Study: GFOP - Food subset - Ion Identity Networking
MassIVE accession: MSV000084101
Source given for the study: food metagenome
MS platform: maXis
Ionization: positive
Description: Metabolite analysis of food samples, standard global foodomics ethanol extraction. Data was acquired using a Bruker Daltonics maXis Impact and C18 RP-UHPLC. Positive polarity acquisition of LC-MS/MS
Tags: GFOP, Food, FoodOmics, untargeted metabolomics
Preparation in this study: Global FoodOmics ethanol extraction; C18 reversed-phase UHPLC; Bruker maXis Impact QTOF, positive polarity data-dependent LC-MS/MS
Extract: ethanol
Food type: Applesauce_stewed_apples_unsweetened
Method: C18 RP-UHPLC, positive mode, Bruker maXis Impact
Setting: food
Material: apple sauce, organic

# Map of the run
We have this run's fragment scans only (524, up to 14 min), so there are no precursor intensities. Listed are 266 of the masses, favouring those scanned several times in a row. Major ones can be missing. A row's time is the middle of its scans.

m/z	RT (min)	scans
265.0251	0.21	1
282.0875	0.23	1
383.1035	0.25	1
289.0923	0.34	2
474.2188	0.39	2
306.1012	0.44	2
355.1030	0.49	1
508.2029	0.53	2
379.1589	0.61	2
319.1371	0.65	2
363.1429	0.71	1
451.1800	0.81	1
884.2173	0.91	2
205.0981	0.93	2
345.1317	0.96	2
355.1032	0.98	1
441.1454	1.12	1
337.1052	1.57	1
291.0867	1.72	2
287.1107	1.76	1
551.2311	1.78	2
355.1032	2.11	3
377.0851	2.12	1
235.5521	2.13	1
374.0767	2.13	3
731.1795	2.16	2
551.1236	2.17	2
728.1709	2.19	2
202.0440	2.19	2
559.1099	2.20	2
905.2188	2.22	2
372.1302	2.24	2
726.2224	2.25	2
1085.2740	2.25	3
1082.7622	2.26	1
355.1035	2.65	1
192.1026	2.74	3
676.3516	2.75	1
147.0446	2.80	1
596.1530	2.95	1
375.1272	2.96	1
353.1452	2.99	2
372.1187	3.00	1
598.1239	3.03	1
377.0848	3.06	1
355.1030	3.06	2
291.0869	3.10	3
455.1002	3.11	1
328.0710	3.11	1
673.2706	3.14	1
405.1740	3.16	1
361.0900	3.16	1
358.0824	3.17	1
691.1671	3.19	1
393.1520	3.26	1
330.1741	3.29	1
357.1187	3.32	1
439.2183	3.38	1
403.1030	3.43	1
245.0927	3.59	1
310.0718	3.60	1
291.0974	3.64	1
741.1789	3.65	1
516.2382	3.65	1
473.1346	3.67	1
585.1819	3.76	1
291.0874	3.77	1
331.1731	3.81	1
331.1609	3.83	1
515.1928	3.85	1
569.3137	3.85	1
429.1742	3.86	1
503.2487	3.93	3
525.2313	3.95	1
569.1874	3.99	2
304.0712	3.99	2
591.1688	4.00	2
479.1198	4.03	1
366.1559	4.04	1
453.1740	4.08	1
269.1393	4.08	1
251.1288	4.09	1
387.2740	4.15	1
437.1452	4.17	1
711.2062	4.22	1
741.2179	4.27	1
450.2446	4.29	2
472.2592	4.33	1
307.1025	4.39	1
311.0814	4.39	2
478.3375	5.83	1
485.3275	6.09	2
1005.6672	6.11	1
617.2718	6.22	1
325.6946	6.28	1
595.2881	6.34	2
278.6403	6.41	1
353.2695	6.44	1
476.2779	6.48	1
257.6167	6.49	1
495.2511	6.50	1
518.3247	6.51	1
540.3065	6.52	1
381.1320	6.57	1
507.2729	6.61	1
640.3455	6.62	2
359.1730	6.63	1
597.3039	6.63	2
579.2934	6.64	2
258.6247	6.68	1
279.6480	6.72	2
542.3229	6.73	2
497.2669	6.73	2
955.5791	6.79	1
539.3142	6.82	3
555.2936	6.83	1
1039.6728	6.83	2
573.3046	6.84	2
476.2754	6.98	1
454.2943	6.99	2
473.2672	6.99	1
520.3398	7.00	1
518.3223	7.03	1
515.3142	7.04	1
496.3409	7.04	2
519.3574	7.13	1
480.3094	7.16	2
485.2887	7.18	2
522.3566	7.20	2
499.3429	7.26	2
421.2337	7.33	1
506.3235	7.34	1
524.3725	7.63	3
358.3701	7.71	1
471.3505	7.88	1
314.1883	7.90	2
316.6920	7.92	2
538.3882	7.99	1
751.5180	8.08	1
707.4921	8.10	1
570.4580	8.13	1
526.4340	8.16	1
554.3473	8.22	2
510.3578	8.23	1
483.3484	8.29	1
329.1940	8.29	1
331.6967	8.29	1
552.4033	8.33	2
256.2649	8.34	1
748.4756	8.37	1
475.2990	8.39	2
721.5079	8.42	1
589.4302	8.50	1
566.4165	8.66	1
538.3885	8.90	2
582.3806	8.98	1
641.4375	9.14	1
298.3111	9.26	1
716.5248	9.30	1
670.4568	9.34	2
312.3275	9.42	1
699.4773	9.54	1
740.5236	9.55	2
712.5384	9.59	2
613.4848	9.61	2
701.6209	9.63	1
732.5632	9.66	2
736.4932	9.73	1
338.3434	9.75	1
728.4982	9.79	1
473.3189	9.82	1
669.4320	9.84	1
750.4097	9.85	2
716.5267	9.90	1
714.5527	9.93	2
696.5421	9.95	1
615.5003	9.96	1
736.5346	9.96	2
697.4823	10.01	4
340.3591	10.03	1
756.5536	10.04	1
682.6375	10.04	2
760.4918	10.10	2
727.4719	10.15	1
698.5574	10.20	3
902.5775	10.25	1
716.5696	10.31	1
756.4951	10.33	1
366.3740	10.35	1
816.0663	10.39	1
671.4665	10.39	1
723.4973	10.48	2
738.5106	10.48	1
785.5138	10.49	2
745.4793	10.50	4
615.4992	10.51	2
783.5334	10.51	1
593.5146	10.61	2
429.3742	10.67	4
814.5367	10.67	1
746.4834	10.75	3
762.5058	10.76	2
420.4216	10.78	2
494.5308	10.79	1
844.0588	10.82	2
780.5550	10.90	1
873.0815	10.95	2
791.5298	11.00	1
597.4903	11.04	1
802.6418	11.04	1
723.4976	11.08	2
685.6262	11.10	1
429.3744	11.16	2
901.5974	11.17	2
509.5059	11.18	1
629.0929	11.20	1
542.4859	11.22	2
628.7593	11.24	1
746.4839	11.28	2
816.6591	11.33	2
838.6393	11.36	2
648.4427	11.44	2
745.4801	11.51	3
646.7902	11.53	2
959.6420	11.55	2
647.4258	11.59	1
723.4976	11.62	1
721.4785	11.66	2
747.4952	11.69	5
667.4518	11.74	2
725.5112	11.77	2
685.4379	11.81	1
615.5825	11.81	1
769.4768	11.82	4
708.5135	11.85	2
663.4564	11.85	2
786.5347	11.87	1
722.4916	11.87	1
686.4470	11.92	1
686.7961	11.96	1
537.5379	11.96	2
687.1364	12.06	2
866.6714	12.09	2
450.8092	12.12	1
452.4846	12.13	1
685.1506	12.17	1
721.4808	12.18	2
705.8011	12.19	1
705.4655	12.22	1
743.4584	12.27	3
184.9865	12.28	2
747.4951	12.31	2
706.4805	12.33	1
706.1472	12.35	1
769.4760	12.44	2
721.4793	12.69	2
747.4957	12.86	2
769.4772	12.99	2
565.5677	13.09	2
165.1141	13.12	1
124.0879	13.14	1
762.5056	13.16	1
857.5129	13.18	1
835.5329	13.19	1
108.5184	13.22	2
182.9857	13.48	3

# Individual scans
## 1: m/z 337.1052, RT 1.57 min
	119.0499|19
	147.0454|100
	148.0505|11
Tentatively Diethylene glycol dibenzoate, O=C(OCCOCCOC(=O)c1ccccc1)c1ccccc1 (C18H18O5, [M+Na]+). Another ion of the same compound would help confirm this.

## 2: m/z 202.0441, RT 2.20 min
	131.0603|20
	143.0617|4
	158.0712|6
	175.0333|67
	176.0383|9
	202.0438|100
Assigned product ions: 175.0333 C9H7N2S+, 131.0603 C8H7N2+. Level 2: Thiabendazole | C10H7N3S | [M+H]+ | n1cscc1-c1nc2ccccc2[nH]1 No standard was run, so an isomer is possible. Belongs to Organoheterocyclic compounds > Benzimidazoles.

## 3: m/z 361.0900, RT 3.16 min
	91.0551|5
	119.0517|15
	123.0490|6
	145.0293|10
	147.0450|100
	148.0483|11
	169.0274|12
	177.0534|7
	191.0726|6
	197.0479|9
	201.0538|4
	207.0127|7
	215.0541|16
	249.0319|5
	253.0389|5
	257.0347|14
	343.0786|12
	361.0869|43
Fragment formulas: 215.0541 C7H12NaO6+, 169.0274 C9H6NaO2+, 147.0450 C9H7O2+. [M+Na]+ of C16H18O8; probably O=C(C=Cc1ccc(O)cc1)OC1CC(O)(C(=O)O)CC(O)C1O or a near isomer.
Structure candidates for C16H18O8 [M+Na]+, most likely first:
  O=C(C=Cc1ccc(O)cc1)OC1CC(O)(C(=O)O)CC(O)C1O, p=0.43
  4-P-Coumaroylquinic acid, O=C(C=Cc1ccc(O)cc1)OC1C(O)CC(O)(C(=O)O)CC1O, p=0.04
  not listed, p=0.53

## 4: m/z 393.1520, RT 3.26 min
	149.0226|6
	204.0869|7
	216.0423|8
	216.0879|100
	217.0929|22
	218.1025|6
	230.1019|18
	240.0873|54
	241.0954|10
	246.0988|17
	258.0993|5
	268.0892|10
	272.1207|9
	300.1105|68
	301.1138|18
Peaks explained: 300.1105 C14H14N5O3+, 246.0988 C10H16NO6+, 241.0954 C9H13N4O4+, 216.0879 C9H14NO5+, 216.0423 C10H6N3O3+. Tentatively COC(=O)NC(C(=O)OC)C(O)Cc1c(C)nc2n(C)c3nc[nH]c3c(=O)n12 (C16H20N6O6, [M+H]+). Likely class: Carboxylic acids and derivatives.
Structure candidates for C16H20N6O6 [M+H]+, most likely first:
  COC(=O)NC(C(=O)OC)C(O)Cc1c(C)nc2n(C)c3nc[nH]c3c(=O)n12, p=0.66
  COC(=O)NC(CC(O)c1c(C)nc2n(C)c3nc[nH]c3c(=O)n12)C(=O)OC (in silico), p=0.03
  not listed, p=0.31

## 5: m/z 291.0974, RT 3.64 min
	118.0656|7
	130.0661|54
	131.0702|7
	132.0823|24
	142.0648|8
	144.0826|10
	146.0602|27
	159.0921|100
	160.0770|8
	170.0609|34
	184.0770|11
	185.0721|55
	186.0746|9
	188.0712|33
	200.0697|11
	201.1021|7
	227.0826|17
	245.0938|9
Mass differences fit CH2O2 + H2O to 227.0826. Fragment formulas: 185.0721 C11H9N2O+, 170.0609 C11H8NO+, 159.0921 C10H11N2+, 130.0661 C9H8N+. Tentatively Malonyltryptophan, O=C(O)CC(=O)NC(Cc1c[nH]c2ccccc12)C(=O)O (C14H14N2O5, [M+H]+). Likely class: Carboxylic acids and derivatives.
Structure candidates for C14H14N2O5 [M+H]+, most likely first:
  Malonyltryptophan, O=C(O)CC(=O)NC(Cc1c[nH]c2ccccc12)C(=O)O, p=0.66
  not listed, p=0.34

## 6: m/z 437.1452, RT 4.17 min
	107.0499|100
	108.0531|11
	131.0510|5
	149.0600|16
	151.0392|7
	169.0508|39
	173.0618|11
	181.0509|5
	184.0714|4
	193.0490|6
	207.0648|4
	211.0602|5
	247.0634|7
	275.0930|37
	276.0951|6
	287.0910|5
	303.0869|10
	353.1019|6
Mass differences fit C6H10O5 to 275.0930. Assigned product ions: 275.0930 C15H15O5+, 173.0618 C11H9O2+, 169.0508 C8H9O4+, 151.0392 C8H7O3+, 149.0600 C9H9O2+, 107.0499 C7H7O+. [M+H]+ of C21H24O10; probably Phloridzin, O=C(CCc1ccc(O)cc1)c1c(O)cc(O)cc1OC1OC(CO)C(O)C(O)C1O or a near isomer. Likely class: Flavonoids.

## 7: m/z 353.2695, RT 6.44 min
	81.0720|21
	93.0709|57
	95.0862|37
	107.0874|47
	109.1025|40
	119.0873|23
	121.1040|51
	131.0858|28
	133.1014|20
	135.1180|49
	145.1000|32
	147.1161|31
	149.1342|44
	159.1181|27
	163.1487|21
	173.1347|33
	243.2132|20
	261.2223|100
Assigned product ions: 261.2223 C18H29O+, 135.1180 C10H15+, 93.0709 C7H9+. [M+H]+ of MG 18:3, C21H36O4.

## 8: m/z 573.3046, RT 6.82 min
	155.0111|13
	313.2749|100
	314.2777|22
Fragments: 313.2749 C19H37O3+, 155.0111 C3H8O5P+. Probably LPI 16:0, C25H49O12P, as [M+H]+.

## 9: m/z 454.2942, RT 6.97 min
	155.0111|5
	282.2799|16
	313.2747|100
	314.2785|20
Assigned ions: 313.2747 C19H37O3+, 282.2799 C18H36NO+, 155.0111 C3H8O5P+. [M+H]+ of LPE 16:0, C21H44NO7P (rule-based lipid annotation). Branching and the place of the chain on the backbone are not determined.

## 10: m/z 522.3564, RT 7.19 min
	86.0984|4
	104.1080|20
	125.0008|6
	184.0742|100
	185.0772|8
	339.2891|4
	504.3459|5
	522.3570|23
Assigned ions: 184.0742 C5H15NO4P+, 125.0008 C2H6O4P+, 104.1080 C5H14NO+. Lipid: LPC 18:1 (C26H52NO7P, [M+H]+).

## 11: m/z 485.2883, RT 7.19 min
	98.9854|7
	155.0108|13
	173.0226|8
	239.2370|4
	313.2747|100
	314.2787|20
Assigned ions: 313.2747 C19H37O3+, 155.0108 C3H8O5P+. LPG 16:0, C22H45O9P, [M+H]+ (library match). Branching and the place of the chain on the backbone are not determined. Belongs to lysophosphatidylglycerol.

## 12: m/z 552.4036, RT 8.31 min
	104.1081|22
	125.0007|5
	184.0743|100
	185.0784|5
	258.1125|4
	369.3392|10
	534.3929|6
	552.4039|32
LPC 20:0, C28H58NO7P, [M+H]+; lysophosphatidylcholine by its class-specific fragments. Branching and the place of the chain on the backbone are not determined.

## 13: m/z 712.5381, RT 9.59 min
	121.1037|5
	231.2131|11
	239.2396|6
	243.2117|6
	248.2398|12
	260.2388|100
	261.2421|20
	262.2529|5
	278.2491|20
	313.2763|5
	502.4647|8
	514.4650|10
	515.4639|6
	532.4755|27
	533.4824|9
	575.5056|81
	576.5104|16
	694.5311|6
Mass differences fit C6H12O6 to 532.4755. Peaks explained: 575.5056 C37H67O4+, 532.4755 C34H62NO3+, 278.2491 C18H32NO+, 260.2388 C18H30N+. Tentatively the lipid HexCer 34:3;O3 (C40H73NO9, [M+H]+).

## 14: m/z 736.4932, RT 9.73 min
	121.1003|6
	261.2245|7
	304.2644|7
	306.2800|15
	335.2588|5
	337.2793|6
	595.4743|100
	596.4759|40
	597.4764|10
Fragment formulas: 306.2800 C20H36NO+, 304.2644 C20H34NO+. Level 3: PE 36:6 | C41H70NO8P | [M+H]+.

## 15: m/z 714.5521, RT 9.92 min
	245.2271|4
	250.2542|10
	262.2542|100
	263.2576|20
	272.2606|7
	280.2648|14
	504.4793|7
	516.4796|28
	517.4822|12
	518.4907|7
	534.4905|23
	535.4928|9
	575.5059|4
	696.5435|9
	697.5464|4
Mass differences fit C6H12O6 to 534.4905. Fragments: 534.4905 C34H64NO3+, 516.4796 C34H62NO2+, 280.2648 C18H34NO+, 262.2542 C18H32N+. Tentatively the lipid HexCer 34:2;O3 (C40H75NO9, [M+H]+).

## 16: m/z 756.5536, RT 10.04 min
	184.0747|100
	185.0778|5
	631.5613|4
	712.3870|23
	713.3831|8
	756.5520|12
Fragments are those of a phosphatidylcholine. Mass fits PC 34:3, C42H78NO8P, as [M+H]+. Sum composition; the individual chains are not resolved.

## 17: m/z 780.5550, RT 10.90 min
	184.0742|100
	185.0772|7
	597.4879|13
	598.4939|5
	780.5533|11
Assigned ions: 597.4879 C32H70O7P+, 184.0742 C5H15NO4P+. Fragments are those of a phosphatidylcholine. Mass fits PC 36:5, C44H78NO8P, as [M+H]+.

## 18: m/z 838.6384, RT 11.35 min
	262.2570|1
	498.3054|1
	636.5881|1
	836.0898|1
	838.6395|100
Probably HexCer 40:1;O4, C46H89NO10, as [M+Na]+. Another ion of the same compound would help confirm this.

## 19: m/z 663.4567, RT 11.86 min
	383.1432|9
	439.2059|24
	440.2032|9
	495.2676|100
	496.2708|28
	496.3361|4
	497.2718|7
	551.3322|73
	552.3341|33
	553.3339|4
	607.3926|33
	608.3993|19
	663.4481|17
[M+H]+, C42H63O4P, CC(C)(C)c1ccc(OP(=O)(Oc2ccc(C(C)(C)C)cc2C(C)(C)C)Oc2ccc(C(C)(C)C)cc2C(C)(C)C)c(C(C)(C)C)c1, Tris(2,4-di-tert-butylphenyl)phosphate [level 2] No standard was run, so an isomer is possible. Belongs to Organic acids and derivatives / Organic phosphoric acids and derivatives.

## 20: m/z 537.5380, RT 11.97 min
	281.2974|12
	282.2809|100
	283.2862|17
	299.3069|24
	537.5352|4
Peaks explained: 299.3069 C18H39N2O+, 282.2809 C18H36NO+, 281.2974 C18H37N2+. Tentatively N-[2-(hexadecanoylamino)ethyl]hexadecanamide, CCCCCCCCCCCCCCCC(=O)NCCNC(=O)CCCCCCCCCCCCCCC or a related isomer (C34H68N2O2, [M+H]+). Likely class: Fatty Acyls.

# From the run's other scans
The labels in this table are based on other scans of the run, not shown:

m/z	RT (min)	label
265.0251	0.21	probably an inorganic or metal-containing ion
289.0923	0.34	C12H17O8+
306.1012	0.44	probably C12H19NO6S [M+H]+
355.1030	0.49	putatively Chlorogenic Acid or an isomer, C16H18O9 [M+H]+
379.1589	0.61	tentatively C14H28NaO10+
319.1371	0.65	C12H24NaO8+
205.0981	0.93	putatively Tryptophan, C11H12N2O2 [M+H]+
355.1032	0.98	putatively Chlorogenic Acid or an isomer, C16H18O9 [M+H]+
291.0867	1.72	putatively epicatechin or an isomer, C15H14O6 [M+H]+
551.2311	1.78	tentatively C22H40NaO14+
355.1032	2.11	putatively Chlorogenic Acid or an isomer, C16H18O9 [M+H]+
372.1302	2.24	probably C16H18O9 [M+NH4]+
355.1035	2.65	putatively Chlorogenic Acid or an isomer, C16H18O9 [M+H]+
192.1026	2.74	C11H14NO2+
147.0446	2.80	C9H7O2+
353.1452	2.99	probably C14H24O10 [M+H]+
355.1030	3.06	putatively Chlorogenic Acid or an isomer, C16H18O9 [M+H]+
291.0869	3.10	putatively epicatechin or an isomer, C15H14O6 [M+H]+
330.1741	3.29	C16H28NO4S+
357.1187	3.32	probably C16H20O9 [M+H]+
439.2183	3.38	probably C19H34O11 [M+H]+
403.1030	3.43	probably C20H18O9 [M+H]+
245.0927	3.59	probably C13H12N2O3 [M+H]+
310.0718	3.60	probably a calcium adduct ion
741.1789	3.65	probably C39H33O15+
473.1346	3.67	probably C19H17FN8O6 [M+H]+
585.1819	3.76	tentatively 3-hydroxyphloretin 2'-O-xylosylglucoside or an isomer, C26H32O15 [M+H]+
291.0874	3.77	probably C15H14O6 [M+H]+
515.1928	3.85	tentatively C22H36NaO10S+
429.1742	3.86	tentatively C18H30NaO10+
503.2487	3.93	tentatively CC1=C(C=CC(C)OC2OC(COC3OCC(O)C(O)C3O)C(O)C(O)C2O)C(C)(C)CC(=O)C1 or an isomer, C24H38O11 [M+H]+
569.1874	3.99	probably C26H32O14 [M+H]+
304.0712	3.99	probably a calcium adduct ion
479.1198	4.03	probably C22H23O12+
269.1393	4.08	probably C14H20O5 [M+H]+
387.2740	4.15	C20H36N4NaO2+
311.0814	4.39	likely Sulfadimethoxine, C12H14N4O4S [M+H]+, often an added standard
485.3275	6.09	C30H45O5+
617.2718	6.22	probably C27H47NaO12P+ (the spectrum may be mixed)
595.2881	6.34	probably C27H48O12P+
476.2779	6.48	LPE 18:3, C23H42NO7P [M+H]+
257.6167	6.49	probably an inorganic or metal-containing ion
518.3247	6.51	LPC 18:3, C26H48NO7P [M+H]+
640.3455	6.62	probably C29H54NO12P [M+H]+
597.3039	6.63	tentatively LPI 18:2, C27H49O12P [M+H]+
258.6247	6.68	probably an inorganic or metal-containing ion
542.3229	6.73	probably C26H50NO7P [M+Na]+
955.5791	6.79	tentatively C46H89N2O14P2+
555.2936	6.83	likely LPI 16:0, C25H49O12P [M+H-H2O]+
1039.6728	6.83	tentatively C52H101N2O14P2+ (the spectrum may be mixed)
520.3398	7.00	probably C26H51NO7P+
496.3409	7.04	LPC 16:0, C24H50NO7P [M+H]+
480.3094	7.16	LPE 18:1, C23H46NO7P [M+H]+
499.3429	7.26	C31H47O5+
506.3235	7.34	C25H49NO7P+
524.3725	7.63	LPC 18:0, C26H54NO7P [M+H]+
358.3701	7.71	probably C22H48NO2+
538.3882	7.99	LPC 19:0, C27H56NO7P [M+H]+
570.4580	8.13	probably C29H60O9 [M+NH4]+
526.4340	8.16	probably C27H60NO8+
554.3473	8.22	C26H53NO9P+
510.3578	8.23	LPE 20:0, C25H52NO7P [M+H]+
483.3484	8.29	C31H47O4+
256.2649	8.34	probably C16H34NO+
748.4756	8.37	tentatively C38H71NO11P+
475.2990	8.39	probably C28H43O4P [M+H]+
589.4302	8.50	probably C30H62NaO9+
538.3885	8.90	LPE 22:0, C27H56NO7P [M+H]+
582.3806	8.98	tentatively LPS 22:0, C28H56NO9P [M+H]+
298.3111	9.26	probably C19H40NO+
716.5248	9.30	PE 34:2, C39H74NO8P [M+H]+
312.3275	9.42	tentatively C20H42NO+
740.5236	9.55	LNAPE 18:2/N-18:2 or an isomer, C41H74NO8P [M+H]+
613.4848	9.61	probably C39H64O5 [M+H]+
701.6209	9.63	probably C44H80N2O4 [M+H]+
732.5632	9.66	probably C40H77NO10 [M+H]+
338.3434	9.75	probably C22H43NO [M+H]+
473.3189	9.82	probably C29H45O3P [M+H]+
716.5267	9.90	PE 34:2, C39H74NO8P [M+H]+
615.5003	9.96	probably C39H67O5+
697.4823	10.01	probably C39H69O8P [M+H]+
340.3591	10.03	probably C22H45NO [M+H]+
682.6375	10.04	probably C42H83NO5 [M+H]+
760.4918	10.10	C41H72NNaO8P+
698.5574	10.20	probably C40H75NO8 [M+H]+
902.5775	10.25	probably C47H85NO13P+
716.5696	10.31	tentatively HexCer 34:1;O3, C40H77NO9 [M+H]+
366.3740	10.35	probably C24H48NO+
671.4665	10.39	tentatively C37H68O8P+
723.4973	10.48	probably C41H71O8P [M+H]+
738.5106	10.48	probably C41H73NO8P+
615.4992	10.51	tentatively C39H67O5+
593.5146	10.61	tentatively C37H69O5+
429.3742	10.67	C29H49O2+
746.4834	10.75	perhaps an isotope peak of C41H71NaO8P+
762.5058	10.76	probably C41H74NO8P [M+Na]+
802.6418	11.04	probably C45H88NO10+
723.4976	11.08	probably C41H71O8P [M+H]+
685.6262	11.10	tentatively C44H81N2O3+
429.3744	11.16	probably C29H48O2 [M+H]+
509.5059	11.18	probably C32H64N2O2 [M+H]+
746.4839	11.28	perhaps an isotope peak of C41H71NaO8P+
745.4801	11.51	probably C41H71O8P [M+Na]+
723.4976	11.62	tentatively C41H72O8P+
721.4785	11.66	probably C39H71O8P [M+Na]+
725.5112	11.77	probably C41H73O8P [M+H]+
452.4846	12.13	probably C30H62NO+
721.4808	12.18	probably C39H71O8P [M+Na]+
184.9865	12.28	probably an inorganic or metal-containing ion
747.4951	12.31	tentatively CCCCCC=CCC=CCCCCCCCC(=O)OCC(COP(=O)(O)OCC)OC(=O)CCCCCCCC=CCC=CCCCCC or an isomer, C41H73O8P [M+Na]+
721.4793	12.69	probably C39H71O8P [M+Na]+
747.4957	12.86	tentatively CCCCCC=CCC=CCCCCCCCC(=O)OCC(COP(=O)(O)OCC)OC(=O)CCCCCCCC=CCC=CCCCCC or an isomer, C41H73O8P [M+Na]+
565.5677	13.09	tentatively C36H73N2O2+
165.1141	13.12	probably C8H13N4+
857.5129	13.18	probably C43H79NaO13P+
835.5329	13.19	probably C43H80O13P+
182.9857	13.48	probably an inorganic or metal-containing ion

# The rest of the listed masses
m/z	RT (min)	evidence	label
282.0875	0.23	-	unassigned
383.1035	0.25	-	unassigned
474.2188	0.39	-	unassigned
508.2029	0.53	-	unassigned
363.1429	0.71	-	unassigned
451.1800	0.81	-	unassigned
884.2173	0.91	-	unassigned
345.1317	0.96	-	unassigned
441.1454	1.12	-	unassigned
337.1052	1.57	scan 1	tentatively Diethylene glycol dibenzoate, C18H18O5 [M+Na]+, usually a lab contaminant
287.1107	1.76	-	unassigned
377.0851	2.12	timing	probably [M+Na]+ of the molecule that gives 355.1032 (putatively Chlorogenic Acid or an isomer)
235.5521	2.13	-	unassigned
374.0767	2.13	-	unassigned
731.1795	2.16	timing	probably [2M+Na]+ of the molecule that gives 355.1032 (putatively Chlorogenic Acid or an isomer)
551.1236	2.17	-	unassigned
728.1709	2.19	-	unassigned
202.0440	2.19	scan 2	putatively Thiabendazole, C10H7N3S [M+H]+
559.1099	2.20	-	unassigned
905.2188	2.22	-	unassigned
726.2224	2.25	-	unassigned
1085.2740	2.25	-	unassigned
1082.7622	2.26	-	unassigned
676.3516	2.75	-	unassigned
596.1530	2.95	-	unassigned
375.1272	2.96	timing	probably [M+Na]+ of the molecule that gives 353.1452 (C14H24O10)
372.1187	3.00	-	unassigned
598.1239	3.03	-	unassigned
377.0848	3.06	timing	probably [M+Na]+ of the molecule that gives 355.1030 (putatively Chlorogenic Acid or an isomer)
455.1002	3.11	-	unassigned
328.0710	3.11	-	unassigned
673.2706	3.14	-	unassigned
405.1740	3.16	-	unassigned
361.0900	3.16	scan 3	likely O=C(C=Cc1ccc(O)cc1)OC1CC(O)(C(=O)O)CC(O)C1O or an isomer, C16H18O8 [M+Na]+
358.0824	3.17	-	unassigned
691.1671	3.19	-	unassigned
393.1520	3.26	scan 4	tentatively COC(=O)NC(C(=O)OC)C(O)Cc1c(C)nc2n(C)c3nc[nH]c3c(=O)n12, C16H20N6O6 [M+H]+
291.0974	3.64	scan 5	tentatively Malonyltryptophan, C14H14N2O5 [M+H]+
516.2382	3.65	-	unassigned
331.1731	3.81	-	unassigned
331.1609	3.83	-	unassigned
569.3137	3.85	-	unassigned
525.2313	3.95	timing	probably [M+Na]+ of the molecule that gives 503.2487 (C24H38O11)
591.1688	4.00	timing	probably [M+Na]+ of the molecule that gives 569.1874 (C26H32O14)
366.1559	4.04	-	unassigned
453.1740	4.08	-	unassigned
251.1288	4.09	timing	probably [M+H-H2O]+ of the molecule that gives 269.1393 (C14H20O5)
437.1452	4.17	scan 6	likely Phloridzin or an isomer, C21H24O10 [M+H]+
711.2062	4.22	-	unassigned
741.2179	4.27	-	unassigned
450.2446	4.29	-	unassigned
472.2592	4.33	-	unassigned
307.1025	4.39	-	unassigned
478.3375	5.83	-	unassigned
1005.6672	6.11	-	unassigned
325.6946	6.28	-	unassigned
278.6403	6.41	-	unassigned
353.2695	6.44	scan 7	MG 18:3, C21H36O4 [M+H]+
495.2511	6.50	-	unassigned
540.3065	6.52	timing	probably [M+Na]+ of the molecule that gives 518.3247 (LPC 18:3)
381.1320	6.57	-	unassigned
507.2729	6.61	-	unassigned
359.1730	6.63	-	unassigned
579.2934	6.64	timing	probably [M+H-H2O]+ of the molecule that gives 597.3039 (tentatively LPI 18:2)
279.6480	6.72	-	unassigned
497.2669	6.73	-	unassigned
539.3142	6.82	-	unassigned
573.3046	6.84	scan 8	likely LPI 16:0, C25H49O12P [M+H]+
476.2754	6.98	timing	probably [M+Na]+ of the molecule that gives 454.2943 (LPE 16:0)
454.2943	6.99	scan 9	LPE 16:0, C21H44NO7P [M+H]+
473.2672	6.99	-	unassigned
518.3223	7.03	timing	probably [M+Na]+ of the molecule that gives 496.3409 (LPC 16:0)
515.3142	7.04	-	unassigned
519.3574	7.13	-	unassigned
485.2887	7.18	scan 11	putatively LPG 16:0, C22H45O9P [M+H]+
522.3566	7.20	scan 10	LPC 18:1, C26H52NO7P [M+H]+
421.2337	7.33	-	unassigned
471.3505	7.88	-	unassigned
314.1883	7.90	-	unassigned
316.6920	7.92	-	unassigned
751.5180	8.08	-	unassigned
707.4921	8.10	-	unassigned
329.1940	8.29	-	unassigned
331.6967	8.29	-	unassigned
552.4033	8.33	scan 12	LPC 20:0, C28H58NO7P [M+H]+
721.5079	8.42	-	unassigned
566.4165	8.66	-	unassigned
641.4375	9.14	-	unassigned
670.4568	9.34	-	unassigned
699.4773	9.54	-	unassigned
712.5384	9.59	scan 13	tentatively HexCer 34:3;O3, C40H73NO9 [M+H]+
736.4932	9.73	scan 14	PE 36:6, C41H70NO8P [M+H]+
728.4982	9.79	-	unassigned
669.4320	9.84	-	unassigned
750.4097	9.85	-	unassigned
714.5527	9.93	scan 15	tentatively HexCer 34:2;O3, C40H75NO9 [M+H]+
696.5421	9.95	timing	probably [M+H-H2O]+ of the molecule that gives 714.5527 (tentatively HexCer 34:2;O3)
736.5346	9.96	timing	probably [M+Na]+ of the molecule that gives 714.5527 (tentatively HexCer 34:2;O3)
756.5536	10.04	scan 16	PC 34:3, C42H78NO8P [M+H]+
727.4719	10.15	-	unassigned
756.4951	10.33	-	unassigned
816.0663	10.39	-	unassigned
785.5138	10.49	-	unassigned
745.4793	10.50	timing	probably [M+Na]+ of the molecule that gives 723.4973 (C41H71O8P)
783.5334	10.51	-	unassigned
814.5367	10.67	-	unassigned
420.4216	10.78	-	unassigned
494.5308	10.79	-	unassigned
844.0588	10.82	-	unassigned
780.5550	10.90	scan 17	PC 36:5, C44H78NO8P [M+H]+
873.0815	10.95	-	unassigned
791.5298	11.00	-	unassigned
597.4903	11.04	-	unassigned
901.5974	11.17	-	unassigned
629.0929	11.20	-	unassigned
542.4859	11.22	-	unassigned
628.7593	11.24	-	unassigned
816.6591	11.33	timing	probably [M+H]+ of the molecule that gives 838.6393 (likely HexCer 40:1;O4)
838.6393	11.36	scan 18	likely HexCer 40:1;O4, C46H89NO10 [M+Na]+
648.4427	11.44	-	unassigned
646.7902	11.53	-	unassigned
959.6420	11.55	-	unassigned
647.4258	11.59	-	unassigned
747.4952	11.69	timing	probably [M+Na]+ of the molecule that gives 725.5112 (C41H73O8P)
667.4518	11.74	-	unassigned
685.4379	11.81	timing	probably [M+Na]+ of the molecule that gives 663.4564 (putatively Tris(2,4-di-tert-butylphenyl)phosphate), usually a lab contaminant
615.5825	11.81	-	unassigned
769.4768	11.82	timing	probably [M+2Na-H]+ of the molecule that gives 725.5112 (C41H73O8P)
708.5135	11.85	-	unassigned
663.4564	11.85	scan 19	putatively Tris(2,4-di-tert-butylphenyl)phosphate, C42H63O4P [M+H]+, usually a lab contaminant
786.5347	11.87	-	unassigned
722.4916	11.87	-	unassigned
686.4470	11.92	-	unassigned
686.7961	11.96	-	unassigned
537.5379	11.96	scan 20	tentatively N-[2-(hexadecanoylamino)ethyl]hexadecanamide or an isomer, C34H68N2O2 [M+H]+, usually a lab contaminant
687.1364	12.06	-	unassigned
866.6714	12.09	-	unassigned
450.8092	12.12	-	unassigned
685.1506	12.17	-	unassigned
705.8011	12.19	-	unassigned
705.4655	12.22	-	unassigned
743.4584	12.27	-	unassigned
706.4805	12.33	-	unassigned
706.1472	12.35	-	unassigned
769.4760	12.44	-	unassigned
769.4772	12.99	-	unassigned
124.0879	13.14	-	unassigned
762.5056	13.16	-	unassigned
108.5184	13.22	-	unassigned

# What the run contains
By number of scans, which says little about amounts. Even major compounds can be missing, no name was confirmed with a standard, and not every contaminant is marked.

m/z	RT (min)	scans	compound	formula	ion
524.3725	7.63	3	LPC 18:0	C26H54NO7P	[M+H]+
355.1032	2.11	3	putatively Chlorogenic Acid or an isomer	C16H18O9	[M+H]+
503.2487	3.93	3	tentatively CC1=C(C=CC(C)OC2OC(COC3OCC(O)C(O)C3O)C(O)C(O)C2O)C(C)(C)CC(=O)C1 or an isomer	C24H38O11	[M+H]+
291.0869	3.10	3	putatively epicatechin or an isomer	C15H14O6	[M+H]+
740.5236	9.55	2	LNAPE 18:2/N-18:2 or an isomer	C41H74NO8P	[M+H]+
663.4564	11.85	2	putatively Tris(2,4-di-tert-butylphenyl)phosphate, usually a lab contaminant	C42H63O4P	[M+H]+
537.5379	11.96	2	tentatively N-[2-(hexadecanoylamino)ethyl]hexadecanamide or an isomer, usually a lab contaminant	C34H68N2O2	[M+H]+
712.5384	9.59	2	tentatively HexCer 34:3;O3	C40H73NO9	[M+H]+
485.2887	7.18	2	putatively LPG 16:0	C22H45O9P	[M+H]+
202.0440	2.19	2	putatively Thiabendazole	C10H7N3S	[M+H]+
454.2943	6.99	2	LPE 16:0	C21H44NO7P	[M+H]+
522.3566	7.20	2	LPC 18:1	C26H52NO7P	[M+H]+
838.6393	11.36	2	likely HexCer 40:1;O4	C46H89NO10	[M+Na]+
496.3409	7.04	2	LPC 16:0	C24H50NO7P	[M+H]+
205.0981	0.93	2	putatively Tryptophan	C11H12N2O2	[M+H]+
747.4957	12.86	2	tentatively CCCCCC=CCC=CCCCCCCCC(=O)OCC(COP(=O)(O)OCC)OC(=O)CCCCCCCC=CCC=CCCCCC or an isomer	C41H73O8P	[M+Na]+
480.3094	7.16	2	LPE 18:1	C23H46NO7P	[M+H]+
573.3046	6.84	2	likely LPI 16:0	C25H49O12P	[M+H]+
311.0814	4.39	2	likely Sulfadimethoxine, often an added standard	C12H14N4O4S	[M+H]+
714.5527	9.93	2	tentatively HexCer 34:2;O3	C40H75NO9	[M+H]+
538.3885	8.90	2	LPE 22:0	C27H56NO7P	[M+H]+
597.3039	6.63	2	tentatively LPI 18:2	C27H49O12P	[M+H]+
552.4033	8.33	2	LPC 20:0	C28H58NO7P	[M+H]+
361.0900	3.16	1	likely O=C(C=Cc1ccc(O)cc1)OC1CC(O)(C(=O)O)CC(O)C1O or an isomer	C16H18O8	[M+Na]+
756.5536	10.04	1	PC 34:3	C42H78NO8P	[M+H]+
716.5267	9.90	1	PE 34:2	C39H74NO8P	[M+H]+
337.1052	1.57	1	tentatively Diethylene glycol dibenzoate, usually a lab contaminant	C18H18O5	[M+Na]+
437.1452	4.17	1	likely Phloridzin or an isomer	C21H24O10	[M+H]+
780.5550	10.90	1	PC 36:5	C44H78NO8P	[M+H]+
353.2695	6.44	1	MG 18:3	C21H36O4	[M+H]+
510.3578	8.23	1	LPE 20:0	C25H52NO7P	[M+H]+
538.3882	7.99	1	LPC 19:0	C27H56NO7P	[M+H]+
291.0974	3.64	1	tentatively Malonyltryptophan	C14H14N2O5	[M+H]+
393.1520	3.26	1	tentatively COC(=O)NC(C(=O)OC)C(O)Cc1c(C)nc2n(C)c3nc[nH]c3c(=O)n12	C16H20N6O6	[M+H]+
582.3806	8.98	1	tentatively LPS 22:0	C28H56NO9P	[M+H]+
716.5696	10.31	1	tentatively HexCer 34:1;O3	C40H77NO9	[M+H]+
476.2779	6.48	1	LPE 18:3	C23H42NO7P	[M+H]+
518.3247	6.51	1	LPC 18:3	C26H48NO7P	[M+H]+
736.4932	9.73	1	PE 36:6	C41H70NO8P	[M+H]+
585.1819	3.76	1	tentatively 3-hydroxyphloretin 2'-O-xylosylglucoside or an isomer	C26H32O15	[M+H]+